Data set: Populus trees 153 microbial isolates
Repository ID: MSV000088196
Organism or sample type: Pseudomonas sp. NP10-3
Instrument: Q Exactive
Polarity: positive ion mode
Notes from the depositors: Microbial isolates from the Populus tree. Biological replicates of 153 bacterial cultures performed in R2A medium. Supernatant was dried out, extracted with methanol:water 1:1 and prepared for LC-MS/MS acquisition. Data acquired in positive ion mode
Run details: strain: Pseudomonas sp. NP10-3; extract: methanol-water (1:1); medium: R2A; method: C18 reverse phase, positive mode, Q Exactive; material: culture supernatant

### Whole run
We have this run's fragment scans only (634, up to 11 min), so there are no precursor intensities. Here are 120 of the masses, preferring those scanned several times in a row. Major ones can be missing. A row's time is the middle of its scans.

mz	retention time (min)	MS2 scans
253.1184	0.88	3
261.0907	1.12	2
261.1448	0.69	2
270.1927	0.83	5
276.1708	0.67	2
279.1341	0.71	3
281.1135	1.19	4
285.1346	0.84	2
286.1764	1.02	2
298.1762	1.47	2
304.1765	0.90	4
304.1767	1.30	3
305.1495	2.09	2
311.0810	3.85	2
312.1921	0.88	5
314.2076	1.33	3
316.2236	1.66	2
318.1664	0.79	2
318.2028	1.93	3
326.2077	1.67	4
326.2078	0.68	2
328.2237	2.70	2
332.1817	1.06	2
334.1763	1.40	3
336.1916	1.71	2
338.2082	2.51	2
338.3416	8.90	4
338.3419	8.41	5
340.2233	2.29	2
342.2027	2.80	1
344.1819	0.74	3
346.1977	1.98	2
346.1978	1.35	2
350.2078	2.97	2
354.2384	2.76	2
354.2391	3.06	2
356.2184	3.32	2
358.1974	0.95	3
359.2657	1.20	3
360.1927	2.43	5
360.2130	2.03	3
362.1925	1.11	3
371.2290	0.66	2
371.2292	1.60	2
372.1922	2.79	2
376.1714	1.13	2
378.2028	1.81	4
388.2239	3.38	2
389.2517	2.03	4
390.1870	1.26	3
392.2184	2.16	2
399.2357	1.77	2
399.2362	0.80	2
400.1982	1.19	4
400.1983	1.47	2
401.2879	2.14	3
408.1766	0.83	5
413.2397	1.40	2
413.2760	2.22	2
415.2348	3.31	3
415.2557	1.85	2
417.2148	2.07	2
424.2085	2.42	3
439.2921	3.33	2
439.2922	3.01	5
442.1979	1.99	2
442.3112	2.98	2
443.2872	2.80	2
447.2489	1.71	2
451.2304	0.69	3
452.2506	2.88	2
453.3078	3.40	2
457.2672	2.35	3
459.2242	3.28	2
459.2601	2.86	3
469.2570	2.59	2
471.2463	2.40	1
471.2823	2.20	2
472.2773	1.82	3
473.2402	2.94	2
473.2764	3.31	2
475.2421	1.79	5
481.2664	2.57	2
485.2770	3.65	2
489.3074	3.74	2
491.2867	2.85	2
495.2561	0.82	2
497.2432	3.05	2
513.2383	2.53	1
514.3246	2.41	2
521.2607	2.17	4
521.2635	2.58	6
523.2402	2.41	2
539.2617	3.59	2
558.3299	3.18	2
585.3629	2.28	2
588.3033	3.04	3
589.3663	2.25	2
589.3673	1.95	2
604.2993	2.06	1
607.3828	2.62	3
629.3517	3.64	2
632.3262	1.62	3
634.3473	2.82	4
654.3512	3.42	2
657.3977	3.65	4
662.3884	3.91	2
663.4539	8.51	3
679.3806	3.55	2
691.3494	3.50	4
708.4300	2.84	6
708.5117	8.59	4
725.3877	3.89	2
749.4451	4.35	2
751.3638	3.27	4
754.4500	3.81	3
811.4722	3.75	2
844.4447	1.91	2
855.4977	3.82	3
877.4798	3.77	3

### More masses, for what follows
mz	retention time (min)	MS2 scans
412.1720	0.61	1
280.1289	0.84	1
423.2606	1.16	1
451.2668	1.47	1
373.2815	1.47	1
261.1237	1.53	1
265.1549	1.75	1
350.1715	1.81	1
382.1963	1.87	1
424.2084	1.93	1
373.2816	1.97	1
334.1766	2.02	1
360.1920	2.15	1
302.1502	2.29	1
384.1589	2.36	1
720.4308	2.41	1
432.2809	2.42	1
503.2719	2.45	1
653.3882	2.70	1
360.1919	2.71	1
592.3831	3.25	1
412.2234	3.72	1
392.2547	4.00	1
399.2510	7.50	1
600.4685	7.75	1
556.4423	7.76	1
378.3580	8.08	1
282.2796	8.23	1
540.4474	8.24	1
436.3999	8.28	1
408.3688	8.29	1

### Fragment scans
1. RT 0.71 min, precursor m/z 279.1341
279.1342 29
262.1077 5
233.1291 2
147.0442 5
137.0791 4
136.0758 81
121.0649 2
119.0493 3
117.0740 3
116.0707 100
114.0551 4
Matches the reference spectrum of tyrosyl-proline. Formula C14H18N2O4, ion [M+H]+, structure NC(Cc1ccc(O)cc1)C(=O)N1CCCC1C(=O)O. Class: Organic acids and derivatives > Carboxylic acids and derivatives.
Peak assignments: 279.1342: precursor | 262.1077: C14H16NO4+ loss of NH3 | 147.0442: C9H7O2+ | 136.0758: C8H10NO+ tyrosine immonium | 121.0649: C8H9O+ | 119.0493: C8H7O+ | 116.0707: C5H10NO2+ from *N1CCCC1C(=O)O | 114.0551: C5H8NO2+ from *N1CCCC1C(=O)O

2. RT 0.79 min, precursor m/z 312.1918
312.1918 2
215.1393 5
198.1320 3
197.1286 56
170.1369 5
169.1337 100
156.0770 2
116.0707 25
[M+H]+ of C15H25N3O4; a weak lead is Pro-Val-Pro, CC(C)C(NC(=O)C1CCCN1)C(=O)N1CCCC1C(=O)O or something close to it. (p = 0.52). Likely class: Carboxylic acids and derivatives.
Peak assignments: 312.1918: precursor | 215.1393: C10H19N2O3+ loss of C5H7NO | 197.1286: C10H17N2O2+ | 169.1337: C9H17N2O+ | 116.0707: C5H10NO2+
Structure candidates for C15H25N3O4 [M+H]+, most likely first: Pro-Val-Pro, CC(C)C(NC(=O)C1CCCN1)C(=O)N1CCCC1C(=O)O, p=42% | Val-pro-pro, CC(C)C(N)C(=O)N1CCCC1C(=O)N1CCCC1C(=O)O, p=11% | something else, p=47%

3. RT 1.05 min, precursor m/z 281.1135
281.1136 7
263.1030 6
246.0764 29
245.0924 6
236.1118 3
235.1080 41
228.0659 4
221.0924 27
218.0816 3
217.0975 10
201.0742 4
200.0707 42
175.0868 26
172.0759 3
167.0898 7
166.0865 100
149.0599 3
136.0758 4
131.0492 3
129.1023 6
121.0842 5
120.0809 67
Asp-Phe, C13H16N2O5, [M+H]+, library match (level 2). SMILES NC(CC(=O)O)C(=O)NC(Cc1ccccc1)C(=O)O. (Organic acids and derivatives / Carboxylic acids and derivatives).
Peak assignments: 281.1136: precursor | 263.1030: C13H15N2O4+ loss of H2O | 246.0764: C13H12NO4+ loss of H2O + NH3 | 245.0924: C13H13N2O3+ loss of 2 H2O | 235.1080: C12H15N2O3+ loss of CH2O2 | 228.0659: C13H10NO3+ loss of 2 H2O + NH3 | 221.0924: C11H13N2O3+ from *C(N)C(=O)NC(Cc1ccccc1)C(=O)O | 218.0816: C12H12NO3+ loss of CH5NO2 | 217.0975: C12H13N2O2+ loss of CH2O2 + H2O | 200.0707: C12H10NO2+ | 175.0868: C10H11N2O+ | 172.0759: C11H10NO+ | 166.0865: C9H12NO2+ from *NC(Cc1ccccc1)C(=O)O | 149.0599: C9H9O2+ from *C(Cc1ccccc1)C(=O)O | 131.0492: C9H7O+

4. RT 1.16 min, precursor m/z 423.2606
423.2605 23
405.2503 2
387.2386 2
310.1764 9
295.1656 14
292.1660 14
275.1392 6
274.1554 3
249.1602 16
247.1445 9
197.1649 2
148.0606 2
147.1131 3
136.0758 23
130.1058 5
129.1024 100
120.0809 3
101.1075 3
[M+H]+ of C21H34N4O5; a weak lead is Lys-Tyr-Leu, CC(C)CC(NC(=O)C(Cc1ccc(O)cc1)NC(=O)C(N)CCCCN)C(=O)O or something close to it. (p = 0.51). Likely class: Polypeptides.
Peak assignments: 423.2605: precursor | 310.1764: C15H24N3O4+ | 295.1656: C15H23N2O4+ | 292.1660: C15H22N3O3+ | 275.1392: C15H19N2O3+ | 249.1602: C14H21N2O2+ | 247.1445: C14H19N2O2+ | 136.0758: C8H10NO+

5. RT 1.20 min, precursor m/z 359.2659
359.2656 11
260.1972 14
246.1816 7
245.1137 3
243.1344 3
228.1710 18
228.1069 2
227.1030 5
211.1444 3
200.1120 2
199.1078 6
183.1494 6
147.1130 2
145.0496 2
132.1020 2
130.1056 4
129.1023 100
[M+H]+ of C17H34N4O4; a weak lead is Ile-Lys-Val, CCC(C)C(N)C(=O)NC(CCCCN)C(=O)NC(C(=O)O)C(C)C or something close to it. (p = 0.51). Likely class: Polypeptides.
Peak assignments: 359.2656: precursor | 260.1972: C12H26N3O3+ loss of C5H9NO | 246.1816: C11H24N3O3+ | 228.1710: C11H22N3O2+ | 199.1078: C9H15N2O3+ | 183.1494: C10H19N2O+

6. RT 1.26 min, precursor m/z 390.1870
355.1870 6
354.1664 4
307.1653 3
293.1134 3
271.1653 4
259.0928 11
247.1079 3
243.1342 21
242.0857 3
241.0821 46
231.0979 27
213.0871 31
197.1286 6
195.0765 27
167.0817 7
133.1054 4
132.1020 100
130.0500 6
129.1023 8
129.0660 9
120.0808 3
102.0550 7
[M+H]+ of C16H27N3O8; a weak lead is Glu-Ile-Glu, CCC(C)C(NC(=O)C(N)CCC(=O)O)C(=O)NC(CCC(=O)O)C(=O)O or something close to it. (p = 0.51).
Peak assignments: 259.0928: C10H15N2O6+ | 243.1342: C11H19N2O4+ | 241.0821: C10H13N2O5+ | 231.0979: C9H15N2O5+ | 213.0871: C9H13N2O4+ | 197.1286: C10H17N2O2+ | 195.0765: C9H11N2O3+ | 167.0817: C8H11N2O2+ | 132.1020: C6H14NO2+ | 130.0500: C5H8NO3+ | 129.0660: C5H9N2O2+ | 102.0550: C4H8NO2+

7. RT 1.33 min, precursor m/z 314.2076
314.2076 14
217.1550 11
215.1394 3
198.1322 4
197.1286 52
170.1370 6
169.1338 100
[M+H]+ of C15H27N3O4; probably Pro-Val-Val, CC(C)C(NC(=O)C(NC(=O)C1CCCN1)C(C)C)C(=O)O or a near isomer. (p = 0.79). Likely class: Polypeptides.
Peak assignments: 314.2076: precursor | 217.1550: C10H21N2O3+ loss of C5H7NO | 197.1286: C10H17N2O2+ | 169.1338: C9H17N2O+

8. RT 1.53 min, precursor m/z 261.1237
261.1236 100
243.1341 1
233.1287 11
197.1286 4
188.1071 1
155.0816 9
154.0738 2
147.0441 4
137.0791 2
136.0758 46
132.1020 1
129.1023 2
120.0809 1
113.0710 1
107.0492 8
Tentative: cyclo(tyrosyl-prolyl) (C14H16N2O3, [M+H]+), O=C1C(Cc2ccc(O)cc2)N=C(O)C2CCCN12, or a close isomer. Compound class: Organic acids and derivatives > Carboxylic acids and derivatives.
Peak assignments: 261.1236: precursor | 233.1287: C13H17N2O2+ loss of CO | 188.1071: C12H14NO+ loss of C2H3NO2 | 155.0816: C7H11N2O2+ | 147.0441: C9H7O2+ | 136.0758: C8H10NO+ | 113.0710: C5H9N2O+ | 107.0492: C7H7O+

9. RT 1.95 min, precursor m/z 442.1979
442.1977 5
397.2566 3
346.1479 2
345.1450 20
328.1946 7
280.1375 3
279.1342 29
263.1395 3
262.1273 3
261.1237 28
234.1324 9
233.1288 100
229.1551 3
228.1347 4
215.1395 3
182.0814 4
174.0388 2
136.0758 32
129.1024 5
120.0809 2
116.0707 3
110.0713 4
[M+H]+ of C23H27N3O6; a weak lead is Pro-Tyr-Tyr, O=C(O)C(Cc1ccc(O)cc1)NC(=O)C(Cc1ccc(O)cc1)NC(=O)C1CCCN1 or something close to it. (p = 0.52). Likely class: Polypeptides.
Peak assignments: 442.1977: precursor | 345.1450: C18H21N2O5+ loss of C5H7NO | 279.1342: C14H19N2O4+ | 261.1237: C14H17N2O3+ | 233.1288: C13H17N2O2+ | 182.0814: C9H12NO3+ | 136.0758: C8H10NO+
Structure candidates for C23H27N3O6 [M+H]+, most likely first: Pro-Tyr-Tyr, O=C(O)C(Cc1ccc(O)cc1)NC(=O)C(Cc1ccc(O)cc1)NC(=O)C1CCCN1, p=38% | something else, p=62%

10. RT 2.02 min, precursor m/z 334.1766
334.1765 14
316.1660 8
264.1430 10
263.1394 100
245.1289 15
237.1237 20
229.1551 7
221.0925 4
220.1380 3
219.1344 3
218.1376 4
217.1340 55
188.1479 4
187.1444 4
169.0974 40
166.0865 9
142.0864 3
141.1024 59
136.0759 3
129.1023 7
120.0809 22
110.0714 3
[M+H]+ of C17H23N3O4; a weak lead is Ala-Pro-Phe, CC(N)C(=O)N1CCCC1C(=O)NC(Cc1ccccc1)C(=O)O or something close to it. (p = 0.50).
Peak assignments: 334.1765: precursor | 316.1660: C17H22N3O3+ loss of H2O | 263.1394: C14H19N2O3+ loss of C3H5NO | 245.1289: C14H17N2O2+ loss of C3H7NO2 | 237.1237: C12H17N2O3+ loss of C5H7NO | 229.1551: C11H21N2O3+ | 217.1340: C13H17N2O+ | 187.1444: C9H19N2O2+ | 169.0974: C8H13N2O2+ | 166.0865: C9H12NO2+ | 141.1024: C7H13N2O+

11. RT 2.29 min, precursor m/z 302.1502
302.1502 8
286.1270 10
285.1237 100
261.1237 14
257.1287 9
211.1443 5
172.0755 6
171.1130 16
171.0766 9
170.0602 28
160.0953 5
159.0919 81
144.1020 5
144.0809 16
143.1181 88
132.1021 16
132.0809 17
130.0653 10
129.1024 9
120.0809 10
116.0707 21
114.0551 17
[M+H]+ of C16H19N3O3; a weak lead is trp-pro, NC(Cc1c[nH]c2ccccc12)C(=O)N1CCCC1C(=O)O or something close to it. (p = 0.69). Likely class: Carboxylic acids and derivatives.
Peak assignments: 302.1502: precursor | 285.1237: C16H17N2O3+ loss of NH3 | 261.1237: C14H17N2O3+ loss of C2H3N | 257.1287: C15H17N2O2+ loss of CH3NO | 172.0755: C11H10NO+ | 171.1130: C8H15N2O2+ | 171.0766: C7H11N2O3+ | 170.0602: C11H8NO+ | 159.0919: C10H11N2+ | 144.1020: C7H14NO2+ | 144.0809: C10H10N+ | 143.1181: C7H15N2O+ | 132.1021: C6H14NO2+ | 132.0809: C9H10N+ | 130.0653: C9H8N+ | 116.0707: C5H10NO2+ | 114.0551: C5H8NO2+

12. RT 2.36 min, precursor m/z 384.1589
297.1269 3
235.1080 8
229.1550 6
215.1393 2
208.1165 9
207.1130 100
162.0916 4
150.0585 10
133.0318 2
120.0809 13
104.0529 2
[M+H]+ of C17H25N3O5S; probably Ser-Phe-Met, CSCCC(NC(=O)C(Cc1ccccc1)NC(=O)C(N)CO)C(=O)O or a near isomer. (p = 0.72). Likely class: Polypeptides.
Peak assignments: 235.1080: C12H15N2O3+ | 229.1550: C11H21N2O3+ | 207.1130: C11H15N2O2+ | 162.0916: C10H12NO+ | 150.0585: C5H12NO2S+

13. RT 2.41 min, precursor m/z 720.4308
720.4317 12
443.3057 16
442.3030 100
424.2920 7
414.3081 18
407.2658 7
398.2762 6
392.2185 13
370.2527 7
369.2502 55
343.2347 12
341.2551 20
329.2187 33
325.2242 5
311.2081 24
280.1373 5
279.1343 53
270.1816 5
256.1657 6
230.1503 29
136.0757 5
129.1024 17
[M+H]+ of C35H57N7O9; a weak lead is CCC(C)C(NC(=O)C(NC(=O)C(CCCCN)NC(=O)C(N)C(C)O)C(C)C)C(=O)N1CCCC1C(=O)NC(Cc1ccc(O)cc1)C(=O)O or something close to it. (p = 0.50).
Peak assignments: 720.4317: precursor | 414.3081: C20H40N5O4+ | 369.2502: C18H33N4O4+ | 343.2347: C16H31N4O4+ | 341.2551: C17H33N4O3+ | 329.2187: C15H29N4O4+ | 325.2242: C16H29N4O3+ | 311.2081: C15H27N4O3+ | 279.1343: C14H19N2O4+ | 270.1816: C13H24N3O3+ | 256.1657: C12H22N3O3+ | 230.1503: C10H20N3O3+ | 136.0757: C8H10NO+

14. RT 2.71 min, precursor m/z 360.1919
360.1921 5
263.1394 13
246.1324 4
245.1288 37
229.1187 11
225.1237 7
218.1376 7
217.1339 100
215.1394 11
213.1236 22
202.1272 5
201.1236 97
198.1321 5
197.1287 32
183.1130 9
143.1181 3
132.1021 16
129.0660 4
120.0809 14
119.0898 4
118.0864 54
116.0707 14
[M+H]+ of C19H25N3O4; a weak lead is Pro-Phe-Pro, O=C(NC(Cc1ccccc1)C(=O)N1CCCC1C(=O)O)C1CCCN1 or something close to it. (p = 0.51). Likely class: Polypeptides.
Peak assignments: 360.1921: precursor | 263.1394: C14H19N2O3+ loss of C5H7NO | 245.1288: C14H17N2O2+ | 229.1187: C10H17N2O4+ | 225.1237: C11H17N2O3+ | 217.1339: C13H17N2O+ | 215.1394: C10H19N2O3+ | 213.1236: C10H17N2O3+ | 201.1236: C9H17N2O3+ | 197.1287: C10H17N2O2+ | 183.1130: C9H15N2O2+ | 132.1021: C6H14NO2+ | 118.0864: C5H12NO2+ | 116.0707: C5H10NO2+
Structure candidates for C19H25N3O4 [M+H]+, most likely first: Pro-Phe-Pro, O=C(NC(Cc1ccccc1)C(=O)N1CCCC1C(=O)O)C1CCCN1, p=28% | Phe-Pro-Pro, NC(Cc1ccccc1)C(=O)N1CCCC1C(=O)N1CCCC1C(=O)O, p=22% | something else, p=50%

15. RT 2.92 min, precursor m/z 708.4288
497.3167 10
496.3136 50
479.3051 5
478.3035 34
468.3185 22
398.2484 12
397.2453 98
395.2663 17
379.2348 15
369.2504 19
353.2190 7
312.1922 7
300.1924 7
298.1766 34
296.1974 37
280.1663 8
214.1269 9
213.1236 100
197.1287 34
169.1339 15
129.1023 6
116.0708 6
[M+H]+ of C34H57N7O9; probably CC(C)C(NC(=O)C(NC(=O)C1CCCN1C(=O)C(N)C(C)O)C(C)C)C(=O)NC(C(=O)N1CCCC1C(=O)N1CCCC1C(=O)O)C(C)C or a near isomer. (p = 0.80). Likely class: Polypeptides.
Peak assignments: 496.3136: C24H42N5O6+ | 478.3035: C24H40N5O5+ | 397.2453: C19H33N4O5+ | 395.2663: C20H35N4O4+ | 379.2348: C19H31N4O4+ | 369.2504: C18H33N4O4+ | 353.2190: C17H29N4O4+ | 296.1974: C15H26N3O3+ | 280.1663: C14H22N3O3+ | 213.1236: C10H17N2O3+ | 197.1287: C10H17N2O2+ | 169.1339: C9H17N2O+ | 116.0708: C5H10NO2+

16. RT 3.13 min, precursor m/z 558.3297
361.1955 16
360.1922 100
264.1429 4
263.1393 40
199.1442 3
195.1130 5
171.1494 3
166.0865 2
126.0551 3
[M+H]+ of C29H43N5O6; probably CC(C)C(N)C(=O)NC(C(=O)N1CCCC1C(=O)N1CCCC1C(=O)NC(Cc1ccccc1)C(=O)O)C(C)C or a near isomer. (p = 0.78). Likely class: Polypeptides.
Peak assignments: 360.1922: C19H26N3O4+ | 263.1393: C14H19N2O3+ | 195.1130: C10H15N2O2+

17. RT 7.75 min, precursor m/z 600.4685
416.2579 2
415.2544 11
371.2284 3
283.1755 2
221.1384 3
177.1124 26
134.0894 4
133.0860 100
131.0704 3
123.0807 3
[M+NH4]+ of C30H62O10; probably Polidocanol, CCCCCCCCCCCCOCCOCCOCCOCCOCCOCCOCCOCCOCCO or a near isomer. (p = 0.76). Likely class: Organooxygen compounds.
Peak assignments: 415.2544: C18H39O10+ | 177.1124: C8H17O4+ | 133.0860: C6H13O3+

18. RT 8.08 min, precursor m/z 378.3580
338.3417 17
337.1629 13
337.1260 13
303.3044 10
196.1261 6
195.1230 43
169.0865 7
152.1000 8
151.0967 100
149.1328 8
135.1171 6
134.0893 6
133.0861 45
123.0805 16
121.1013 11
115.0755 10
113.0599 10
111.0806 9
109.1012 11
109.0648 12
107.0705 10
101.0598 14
[M+NH4]+ of C21H44O4; a weak lead is 2-[2-(2-pentadecoxyethoxy)ethoxy]ethanol, CCCCCCCCCCCCCCCOCCOCCOCCO or something close to it. (p = 0.54).
Peak assignments: 151.0967: C6H15O4+ | 149.1328: C11H17+ | 135.1171: C10H15+ | 123.0805: C8H11O+ | 121.1013: C9H13+ | 115.0755: C6H11O2+ | 113.0599: C6H9O2+ | 111.0806: C7H11O+ | 109.1012: C8H13+ | 109.0648: C7H9O+ | 107.0705: C4H11O3+ | 101.0598: C5H9O2+

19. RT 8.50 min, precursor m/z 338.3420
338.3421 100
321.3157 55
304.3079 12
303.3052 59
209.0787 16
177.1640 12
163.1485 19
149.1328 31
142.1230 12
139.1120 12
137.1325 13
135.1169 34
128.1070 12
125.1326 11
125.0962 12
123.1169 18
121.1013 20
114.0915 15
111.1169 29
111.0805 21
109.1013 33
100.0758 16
Tentative: FA 22:1 amide (C22H43NO, [M+H]+). Class: fatty acid amide.
Peak assignments: 338.3421: precursor | 321.3157: C22H41O+ loss of NH3 | 303.3052: C22H39+ loss of H2O + NH3 | 177.1640: C13H21+ | 163.1485: C12H19+ | 149.1328: C11H17+ | 142.1230: C8H16NO+ | 139.1120: C9H15O+ | 137.1325: C10H17+ | 135.1169: C10H15+ | 128.1070: C7H14NO+ | 125.1326: C9H17+ | 123.1169: C9H15+ | 121.1013: C9H13+ | 114.0915: C6H12NO+ | 111.1169: C8H15+ | 109.1013: C8H13+

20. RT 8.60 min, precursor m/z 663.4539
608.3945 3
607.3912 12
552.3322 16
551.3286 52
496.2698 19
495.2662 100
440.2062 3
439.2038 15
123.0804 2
[M+H]+ of C42H63O4P, probably Tris(2,4-di-tert-butylphenyl)phosphate, CC(C)(C)c1ccc(OP(=O)(Oc2ccc(C(C)(C)C)cc2C(C)(C)C)Oc2ccc(C(C)(C)C)cc2C(C)(C)C)c(C(C)(C)C)c1. (p = 0.84). Likely class: Organic phosphoric acids and derivatives.
Peak assignments: 607.3912: C38H56O4P+ loss of C4H8 | 551.3286: C34H48O4P+ | 495.2662: C30H40O4P+ | 439.2038: C26H32O4P+
Structure candidates for C42H63O4P [M+H]+, most likely first: Tris(2,4-di-tert-butylphenyl)phosphate, CC(C)(C)c1ccc(OP(=O)(Oc2ccc(C(C)(C)C)cc2C(C)(C)C)Oc2ccc(C(C)(C)C)cc2C(C)(C)C)c(C(C)(C)C)c1, p=84% | something else, p=16%

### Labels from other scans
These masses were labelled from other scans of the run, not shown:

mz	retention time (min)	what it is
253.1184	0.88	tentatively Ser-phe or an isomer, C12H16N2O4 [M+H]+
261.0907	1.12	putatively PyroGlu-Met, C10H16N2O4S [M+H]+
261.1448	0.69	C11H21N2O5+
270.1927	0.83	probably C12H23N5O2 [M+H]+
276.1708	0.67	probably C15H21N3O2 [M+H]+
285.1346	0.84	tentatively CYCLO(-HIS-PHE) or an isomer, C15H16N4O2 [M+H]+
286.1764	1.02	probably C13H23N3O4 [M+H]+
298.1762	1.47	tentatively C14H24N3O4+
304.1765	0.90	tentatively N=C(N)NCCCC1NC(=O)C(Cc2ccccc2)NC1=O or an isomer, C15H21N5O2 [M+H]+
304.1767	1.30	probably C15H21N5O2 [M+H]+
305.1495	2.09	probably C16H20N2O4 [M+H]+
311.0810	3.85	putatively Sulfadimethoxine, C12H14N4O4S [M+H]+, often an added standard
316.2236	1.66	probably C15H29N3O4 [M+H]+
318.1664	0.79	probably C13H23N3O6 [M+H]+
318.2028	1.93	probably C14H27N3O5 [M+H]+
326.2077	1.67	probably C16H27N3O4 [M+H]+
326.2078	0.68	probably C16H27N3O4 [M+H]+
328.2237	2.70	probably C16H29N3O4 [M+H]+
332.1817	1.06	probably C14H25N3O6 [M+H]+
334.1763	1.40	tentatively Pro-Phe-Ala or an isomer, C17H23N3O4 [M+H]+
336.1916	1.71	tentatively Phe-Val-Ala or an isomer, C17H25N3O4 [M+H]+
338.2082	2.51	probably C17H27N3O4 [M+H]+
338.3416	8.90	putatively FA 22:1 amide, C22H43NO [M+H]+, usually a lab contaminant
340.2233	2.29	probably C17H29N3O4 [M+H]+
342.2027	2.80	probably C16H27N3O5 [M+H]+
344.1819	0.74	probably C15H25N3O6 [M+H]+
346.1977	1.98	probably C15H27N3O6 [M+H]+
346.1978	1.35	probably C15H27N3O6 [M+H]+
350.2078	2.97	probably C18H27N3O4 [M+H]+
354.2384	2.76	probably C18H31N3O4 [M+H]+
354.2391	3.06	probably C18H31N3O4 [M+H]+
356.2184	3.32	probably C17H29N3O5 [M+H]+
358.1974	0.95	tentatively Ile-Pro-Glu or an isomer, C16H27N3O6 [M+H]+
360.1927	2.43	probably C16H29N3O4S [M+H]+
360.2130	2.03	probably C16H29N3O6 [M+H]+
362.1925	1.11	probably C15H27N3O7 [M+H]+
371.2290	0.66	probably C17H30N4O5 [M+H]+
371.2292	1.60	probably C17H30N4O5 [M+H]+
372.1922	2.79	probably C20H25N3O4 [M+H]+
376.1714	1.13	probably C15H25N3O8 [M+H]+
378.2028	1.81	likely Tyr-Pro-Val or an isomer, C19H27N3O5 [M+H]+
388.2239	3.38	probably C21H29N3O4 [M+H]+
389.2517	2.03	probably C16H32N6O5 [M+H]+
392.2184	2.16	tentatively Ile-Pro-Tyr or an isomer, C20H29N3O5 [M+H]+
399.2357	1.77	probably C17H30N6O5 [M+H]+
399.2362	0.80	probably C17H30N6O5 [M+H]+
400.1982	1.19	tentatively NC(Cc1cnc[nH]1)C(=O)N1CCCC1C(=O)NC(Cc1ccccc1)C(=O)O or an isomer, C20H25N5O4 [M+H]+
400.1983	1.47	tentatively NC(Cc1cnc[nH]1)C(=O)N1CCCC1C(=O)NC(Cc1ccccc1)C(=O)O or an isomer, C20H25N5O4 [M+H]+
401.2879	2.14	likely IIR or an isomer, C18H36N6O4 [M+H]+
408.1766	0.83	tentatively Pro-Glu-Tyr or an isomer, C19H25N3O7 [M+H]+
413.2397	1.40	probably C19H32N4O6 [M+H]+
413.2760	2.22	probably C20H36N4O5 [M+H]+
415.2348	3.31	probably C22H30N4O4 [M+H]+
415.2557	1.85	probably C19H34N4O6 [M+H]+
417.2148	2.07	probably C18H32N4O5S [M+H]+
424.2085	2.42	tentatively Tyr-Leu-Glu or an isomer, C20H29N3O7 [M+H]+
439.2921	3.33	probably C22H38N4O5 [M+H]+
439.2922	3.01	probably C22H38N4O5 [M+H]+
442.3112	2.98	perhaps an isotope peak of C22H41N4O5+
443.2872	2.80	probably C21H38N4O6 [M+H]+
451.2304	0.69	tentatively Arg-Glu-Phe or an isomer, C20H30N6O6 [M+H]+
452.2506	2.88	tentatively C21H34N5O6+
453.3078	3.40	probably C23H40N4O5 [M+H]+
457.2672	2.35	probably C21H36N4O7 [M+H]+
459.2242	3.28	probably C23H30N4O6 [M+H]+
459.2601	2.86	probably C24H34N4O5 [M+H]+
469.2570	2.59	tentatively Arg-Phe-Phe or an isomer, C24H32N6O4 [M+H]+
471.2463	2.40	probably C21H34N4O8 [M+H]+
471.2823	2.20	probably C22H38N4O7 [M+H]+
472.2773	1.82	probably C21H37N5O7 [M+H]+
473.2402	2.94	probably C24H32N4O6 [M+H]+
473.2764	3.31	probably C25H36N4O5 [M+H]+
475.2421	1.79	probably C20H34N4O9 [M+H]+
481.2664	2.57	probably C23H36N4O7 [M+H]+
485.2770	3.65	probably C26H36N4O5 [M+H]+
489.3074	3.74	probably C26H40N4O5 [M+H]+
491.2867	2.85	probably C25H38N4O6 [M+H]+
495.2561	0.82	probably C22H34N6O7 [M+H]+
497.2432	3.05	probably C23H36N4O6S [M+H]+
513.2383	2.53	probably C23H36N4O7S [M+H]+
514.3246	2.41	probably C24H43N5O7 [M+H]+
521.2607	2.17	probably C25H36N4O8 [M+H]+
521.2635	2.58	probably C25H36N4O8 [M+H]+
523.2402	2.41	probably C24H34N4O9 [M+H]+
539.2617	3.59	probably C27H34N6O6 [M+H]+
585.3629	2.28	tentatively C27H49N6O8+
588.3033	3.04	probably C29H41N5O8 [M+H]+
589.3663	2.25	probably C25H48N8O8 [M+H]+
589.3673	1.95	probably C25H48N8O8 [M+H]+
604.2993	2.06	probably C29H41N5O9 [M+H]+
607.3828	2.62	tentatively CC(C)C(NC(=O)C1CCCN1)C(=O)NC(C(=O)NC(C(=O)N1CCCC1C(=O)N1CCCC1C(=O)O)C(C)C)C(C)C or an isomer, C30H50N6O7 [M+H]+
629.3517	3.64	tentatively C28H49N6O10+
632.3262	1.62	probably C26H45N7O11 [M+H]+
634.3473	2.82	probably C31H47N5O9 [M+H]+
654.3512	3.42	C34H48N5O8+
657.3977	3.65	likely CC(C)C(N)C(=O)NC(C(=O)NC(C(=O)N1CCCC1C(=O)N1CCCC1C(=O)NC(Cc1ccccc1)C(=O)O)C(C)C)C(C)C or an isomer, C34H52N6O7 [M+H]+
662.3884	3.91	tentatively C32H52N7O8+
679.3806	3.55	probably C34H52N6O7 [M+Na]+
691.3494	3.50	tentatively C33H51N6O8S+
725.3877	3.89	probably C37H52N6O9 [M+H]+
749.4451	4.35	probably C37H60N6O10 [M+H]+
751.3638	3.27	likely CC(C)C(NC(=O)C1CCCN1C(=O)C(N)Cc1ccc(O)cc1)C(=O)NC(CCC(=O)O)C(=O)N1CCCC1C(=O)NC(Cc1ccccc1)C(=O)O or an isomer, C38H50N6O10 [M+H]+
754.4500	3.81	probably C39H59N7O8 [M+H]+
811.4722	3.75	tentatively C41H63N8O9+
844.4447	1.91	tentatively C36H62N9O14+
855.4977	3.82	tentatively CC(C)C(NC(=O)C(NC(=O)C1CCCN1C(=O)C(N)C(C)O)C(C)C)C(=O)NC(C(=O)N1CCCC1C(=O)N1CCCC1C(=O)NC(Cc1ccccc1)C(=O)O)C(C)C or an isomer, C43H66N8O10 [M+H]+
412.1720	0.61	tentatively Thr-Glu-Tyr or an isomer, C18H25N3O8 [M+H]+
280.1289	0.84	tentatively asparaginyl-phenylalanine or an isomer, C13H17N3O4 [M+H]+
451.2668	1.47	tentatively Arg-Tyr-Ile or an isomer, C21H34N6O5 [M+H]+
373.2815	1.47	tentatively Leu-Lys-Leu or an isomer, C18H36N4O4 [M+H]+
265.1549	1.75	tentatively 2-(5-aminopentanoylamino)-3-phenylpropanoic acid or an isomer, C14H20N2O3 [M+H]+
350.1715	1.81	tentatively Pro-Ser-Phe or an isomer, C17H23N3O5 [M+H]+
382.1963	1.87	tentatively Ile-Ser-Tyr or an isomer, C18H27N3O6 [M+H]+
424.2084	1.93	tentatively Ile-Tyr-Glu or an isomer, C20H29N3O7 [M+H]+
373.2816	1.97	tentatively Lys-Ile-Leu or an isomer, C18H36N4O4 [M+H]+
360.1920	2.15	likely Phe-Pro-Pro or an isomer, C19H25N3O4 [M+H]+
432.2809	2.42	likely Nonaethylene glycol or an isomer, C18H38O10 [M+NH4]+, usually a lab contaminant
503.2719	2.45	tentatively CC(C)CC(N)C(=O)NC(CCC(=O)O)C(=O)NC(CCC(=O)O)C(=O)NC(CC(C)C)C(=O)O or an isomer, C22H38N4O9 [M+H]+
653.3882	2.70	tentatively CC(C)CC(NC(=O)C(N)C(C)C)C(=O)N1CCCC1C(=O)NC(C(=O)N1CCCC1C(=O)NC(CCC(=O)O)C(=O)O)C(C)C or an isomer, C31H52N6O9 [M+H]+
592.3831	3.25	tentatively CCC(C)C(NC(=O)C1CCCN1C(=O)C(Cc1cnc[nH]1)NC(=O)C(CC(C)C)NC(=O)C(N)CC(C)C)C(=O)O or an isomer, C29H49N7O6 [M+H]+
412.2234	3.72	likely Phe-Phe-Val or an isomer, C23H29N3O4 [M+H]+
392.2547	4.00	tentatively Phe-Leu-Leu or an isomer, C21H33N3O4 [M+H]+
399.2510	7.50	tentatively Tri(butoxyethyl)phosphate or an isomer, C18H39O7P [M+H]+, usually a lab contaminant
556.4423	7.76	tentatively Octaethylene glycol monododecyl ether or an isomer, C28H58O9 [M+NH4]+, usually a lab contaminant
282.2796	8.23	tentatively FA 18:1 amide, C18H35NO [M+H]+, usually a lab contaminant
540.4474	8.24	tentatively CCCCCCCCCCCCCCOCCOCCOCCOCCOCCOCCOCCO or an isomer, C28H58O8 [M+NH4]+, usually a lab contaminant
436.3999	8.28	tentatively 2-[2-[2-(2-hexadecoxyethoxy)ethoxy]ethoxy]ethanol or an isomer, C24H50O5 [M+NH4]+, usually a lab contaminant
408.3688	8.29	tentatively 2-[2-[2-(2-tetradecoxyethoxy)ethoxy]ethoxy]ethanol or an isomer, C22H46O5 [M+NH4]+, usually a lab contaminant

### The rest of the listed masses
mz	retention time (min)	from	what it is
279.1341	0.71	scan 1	putatively tyrosyl-proline, C14H18N2O4 [M+H]+
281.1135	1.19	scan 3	putatively Asp-Phe, C13H16N2O5 [M+H]+
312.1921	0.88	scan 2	tentatively Pro-Val-Pro or an isomer, C15H25N3O4 [M+H]+
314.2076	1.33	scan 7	likely Pro-Val-Val or an isomer, C15H27N3O4 [M+H]+
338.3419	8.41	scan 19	tentatively FA 22:1 amide or an isomer, C22H43NO [M+H]+, usually a lab contaminant
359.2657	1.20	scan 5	tentatively Ile-Lys-Val or an isomer, C17H34N4O4 [M+H]+
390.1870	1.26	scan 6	tentatively Glu-Ile-Glu or an isomer, C16H27N3O8 [M+H]+
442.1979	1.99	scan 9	tentatively Pro-Tyr-Tyr or an isomer, C23H27N3O6 [M+H]+
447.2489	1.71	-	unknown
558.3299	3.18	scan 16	likely CC(C)C(N)C(=O)NC(C(=O)N1CCCC1C(=O)N1CCCC1C(=O)NC(Cc1ccccc1)C(=O)O)C(C)C or an isomer, C29H43N5O6 [M+H]+
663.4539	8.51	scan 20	likely Tris(2,4-di-tert-butylphenyl)phosphate, C42H63O4P [M+H]+, usually a lab contaminant
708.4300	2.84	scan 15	likely CC(C)C(NC(=O)C(NC(=O)C1CCCN1C(=O)C(N)C(C)O)C(C)C)C(=O)NC(C(=O)N1CCCC1C(=O)N1CCCC1C(=O)O)C(C)C or an isomer, C34H57N7O9 [M+H]+
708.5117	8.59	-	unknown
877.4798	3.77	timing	probably [M+Na]+ of the molecule that gives 855.4977 (C43H66N8O10)
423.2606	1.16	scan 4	tentatively Lys-Tyr-Leu or an isomer, C21H34N4O5 [M+H]+
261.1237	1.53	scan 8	tentatively cyclo(tyrosyl-prolyl) or an isomer, C14H16N2O3 [M+H]+
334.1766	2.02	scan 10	tentatively Ala-Pro-Phe or an isomer, C17H23N3O4 [M+H]+
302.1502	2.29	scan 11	tentatively trp-pro or an isomer, C16H19N3O3 [M+H]+
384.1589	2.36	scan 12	likely Ser-Phe-Met or an isomer, C17H25N3O5S [M+H]+
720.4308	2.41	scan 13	tentatively CCC(C)C(NC(=O)C(NC(=O)C(CCCCN)NC(=O)C(N)C(C)O)C(C)C)C(=O)N1CCCC1C(=O)NC(Cc1ccc(O)cc1)C(=O)O or an isomer, C35H57N7O9 [M+H]+
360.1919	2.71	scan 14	tentatively Pro-Phe-Pro or an isomer, C19H25N3O4 [M+H]+
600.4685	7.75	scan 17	likely Polidocanol or an isomer, C30H62O10 [M+NH4]+, usually a lab contaminant
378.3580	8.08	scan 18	tentatively 2-[2-(2-pentadecoxyethoxy)ethoxy]ethanol or an isomer, C21H44O4 [M+NH4]+, usually a lab contaminant

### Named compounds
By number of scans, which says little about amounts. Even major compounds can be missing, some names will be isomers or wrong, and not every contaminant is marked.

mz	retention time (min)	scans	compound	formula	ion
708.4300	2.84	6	likely CC(C)C(NC(=O)C(NC(=O)C1CCCN1C(=O)C(N)C(C)O)C(C)C)C(=O)NC(C(=O)N1CCCC1C(=O)N1CCCC1C(=O)O)C(C)C or an isomer	C34H57N7O9	[M+H]+
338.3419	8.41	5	tentatively FA 22:1 amide or an isomer, usually a lab contaminant	C22H43NO	[M+H]+
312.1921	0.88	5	tentatively Pro-Val-Pro or an isomer	C15H25N3O4	[M+H]+
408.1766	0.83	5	tentatively Pro-Glu-Tyr or an isomer	C19H25N3O7	[M+H]+
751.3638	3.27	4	likely CC(C)C(NC(=O)C1CCCN1C(=O)C(N)Cc1ccc(O)cc1)C(=O)NC(CCC(=O)O)C(=O)N1CCCC1C(=O)NC(Cc1ccccc1)C(=O)O or an isomer	C38H50N6O10	[M+H]+
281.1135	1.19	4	putatively Asp-Phe	C13H16N2O5	[M+H]+
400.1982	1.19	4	tentatively NC(Cc1cnc[nH]1)C(=O)N1CCCC1C(=O)NC(Cc1ccccc1)C(=O)O or an isomer	C20H25N5O4	[M+H]+
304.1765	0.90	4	tentatively N=C(N)NCCCC1NC(=O)C(Cc2ccccc2)NC1=O or an isomer	C15H21N5O2	[M+H]+
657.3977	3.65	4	likely CC(C)C(N)C(=O)NC(C(=O)NC(C(=O)N1CCCC1C(=O)N1CCCC1C(=O)NC(Cc1ccccc1)C(=O)O)C(C)C)C(C)C or an isomer	C34H52N6O7	[M+H]+
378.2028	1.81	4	likely Tyr-Pro-Val or an isomer	C19H27N3O5	[M+H]+
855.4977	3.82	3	tentatively CC(C)C(NC(=O)C(NC(=O)C1CCCN1C(=O)C(N)C(C)O)C(C)C)C(=O)NC(C(=O)N1CCCC1C(=O)N1CCCC1C(=O)NC(Cc1ccccc1)C(=O)O)C(C)C or an isomer	C43H66N8O10	[M+H]+
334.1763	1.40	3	tentatively Pro-Phe-Ala or an isomer	C17H23N3O4	[M+H]+
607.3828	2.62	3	tentatively CC(C)C(NC(=O)C1CCCN1)C(=O)NC(C(=O)NC(C(=O)N1CCCC1C(=O)N1CCCC1C(=O)O)C(C)C)C(C)C or an isomer	C30H50N6O7	[M+H]+
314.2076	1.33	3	likely Pro-Val-Val or an isomer	C15H27N3O4	[M+H]+
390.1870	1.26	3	tentatively Glu-Ile-Glu or an isomer	C16H27N3O8	[M+H]+
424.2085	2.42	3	tentatively Tyr-Leu-Glu or an isomer	C20H29N3O7	[M+H]+
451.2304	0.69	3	tentatively Arg-Glu-Phe or an isomer	C20H30N6O6	[M+H]+
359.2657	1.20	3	tentatively Ile-Lys-Val or an isomer	C17H34N4O4	[M+H]+
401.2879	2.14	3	likely IIR or an isomer	C18H36N6O4	[M+H]+
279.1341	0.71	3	putatively tyrosyl-proline	C14H18N2O4	[M+H]+
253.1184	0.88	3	tentatively Ser-phe or an isomer	C12H16N2O4	[M+H]+
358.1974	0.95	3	tentatively Ile-Pro-Glu or an isomer	C16H27N3O6	[M+H]+
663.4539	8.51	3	likely Tris(2,4-di-tert-butylphenyl)phosphate, usually a lab contaminant	C42H63O4P	[M+H]+
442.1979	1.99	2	tentatively Pro-Tyr-Tyr or an isomer	C23H27N3O6	[M+H]+
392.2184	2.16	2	tentatively Ile-Pro-Tyr or an isomer	C20H29N3O5	[M+H]+
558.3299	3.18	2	likely CC(C)C(N)C(=O)NC(C(=O)N1CCCC1C(=O)N1CCCC1C(=O)NC(Cc1ccccc1)C(=O)O)C(C)C or an isomer	C29H43N5O6	[M+H]+
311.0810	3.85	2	putatively Sulfadimethoxine, often an added standard	C12H14N4O4S	[M+H]+
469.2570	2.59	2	tentatively Arg-Phe-Phe or an isomer	C24H32N6O4	[M+H]+
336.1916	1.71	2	tentatively Phe-Val-Ala or an isomer	C17H25N3O4	[M+H]+
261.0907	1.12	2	putatively PyroGlu-Met	C10H16N2O4S	[M+H]+
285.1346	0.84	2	tentatively CYCLO(-HIS-PHE) or an isomer	C15H16N4O2	[M+H]+
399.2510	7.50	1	tentatively Tri(butoxyethyl)phosphate or an isomer, usually a lab contaminant	C18H39O7P	[M+H]+
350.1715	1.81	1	tentatively Pro-Ser-Phe or an isomer	C17H23N3O5	[M+H]+
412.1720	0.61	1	tentatively Thr-Glu-Tyr or an isomer	C18H25N3O8	[M+H]+
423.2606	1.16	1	tentatively Lys-Tyr-Leu or an isomer	C21H34N4O5	[M+H]+
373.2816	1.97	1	tentatively Lys-Ile-Leu or an isomer	C18H36N4O4	[M+H]+
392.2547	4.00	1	tentatively Phe-Leu-Leu or an isomer	C21H33N3O4	[M+H]+
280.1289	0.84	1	tentatively asparaginyl-phenylalanine or an isomer	C13H17N3O4	[M+H]+
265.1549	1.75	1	tentatively 2-(5-aminopentanoylamino)-3-phenylpropanoic acid or an isomer	C14H20N2O3	[M+H]+
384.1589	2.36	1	likely Ser-Phe-Met or an isomer	C17H25N3O5S	[M+H]+
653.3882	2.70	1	tentatively CC(C)CC(NC(=O)C(N)C(C)C)C(=O)N1CCCC1C(=O)NC(C(=O)N1CCCC1C(=O)NC(CCC(=O)O)C(=O)O)C(C)C or an isomer	C31H52N6O9	[M+H]+
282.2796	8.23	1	tentatively FA 18:1 amide, usually a lab contaminant	C18H35NO	[M+H]+
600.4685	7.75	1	likely Polidocanol or an isomer, usually a lab contaminant	C30H62O10	[M+NH4]+
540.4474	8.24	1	tentatively CCCCCCCCCCCCCCOCCOCCOCCOCCOCCOCCOCCO or an isomer, usually a lab contaminant	C28H58O8	[M+NH4]+
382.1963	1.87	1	tentatively Ile-Ser-Tyr or an isomer	C18H27N3O6	[M+H]+
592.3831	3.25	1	tentatively CCC(C)C(NC(=O)C1CCCN1C(=O)C(Cc1cnc[nH]1)NC(=O)C(CC(C)C)NC(=O)C(N)CC(C)C)C(=O)O or an isomer	C29H49N7O6	[M+H]+
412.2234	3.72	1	likely Phe-Phe-Val or an isomer	C23H29N3O4	[M+H]+
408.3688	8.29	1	tentatively 2-[2-[2-(2-tetradecoxyethoxy)ethoxy]ethoxy]ethanol or an isomer, usually a lab contaminant	C22H46O5	[M+NH4]+
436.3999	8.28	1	tentatively 2-[2-[2-(2-hexadecoxyethoxy)ethoxy]ethoxy]ethanol or an isomer, usually a lab contaminant	C24H50O5	[M+NH4]+
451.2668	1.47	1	tentatively Arg-Tyr-Ile or an isomer	C21H34N6O5	[M+H]+
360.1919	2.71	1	tentatively Pro-Phe-Pro or an isomer	C19H25N3O4	[M+H]+
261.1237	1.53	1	tentatively cyclo(tyrosyl-prolyl) or an isomer	C14H16N2O3	[M+H]+
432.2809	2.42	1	likely Nonaethylene glycol or an isomer, usually a lab contaminant	C18H38O10	[M+NH4]+
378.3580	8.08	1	tentatively 2-[2-(2-pentadecoxyethoxy)ethoxy]ethanol or an isomer, usually a lab contaminant	C21H44O4	[M+NH4]+
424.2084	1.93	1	tentatively Ile-Tyr-Glu or an isomer	C20H29N3O7	[M+H]+
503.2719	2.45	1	tentatively CC(C)CC(N)C(=O)NC(CCC(=O)O)C(=O)NC(CCC(=O)O)C(=O)NC(CC(C)C)C(=O)O or an isomer	C22H38N4O9	[M+H]+
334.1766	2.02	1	tentatively Ala-Pro-Phe or an isomer	C17H23N3O4	[M+H]+
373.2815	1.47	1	tentatively Leu-Lys-Leu or an isomer	C18H36N4O4	[M+H]+
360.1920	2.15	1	likely Phe-Pro-Pro or an isomer	C19H25N3O4	[M+H]+
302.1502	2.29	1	tentatively trp-pro or an isomer	C16H19N3O3	[M+H]+
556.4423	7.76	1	tentatively Octaethylene glycol monododecyl ether or an isomer, usually a lab contaminant	C28H58O9	[M+NH4]+
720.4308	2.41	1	tentatively CCC(C)C(NC(=O)C(NC(=O)C(CCCCN)NC(=O)C(N)C(C)O)C(C)C)C(=O)N1CCCC1C(=O)NC(Cc1ccc(O)cc1)C(=O)O or an isomer	C35H57N7O9	[M+H]+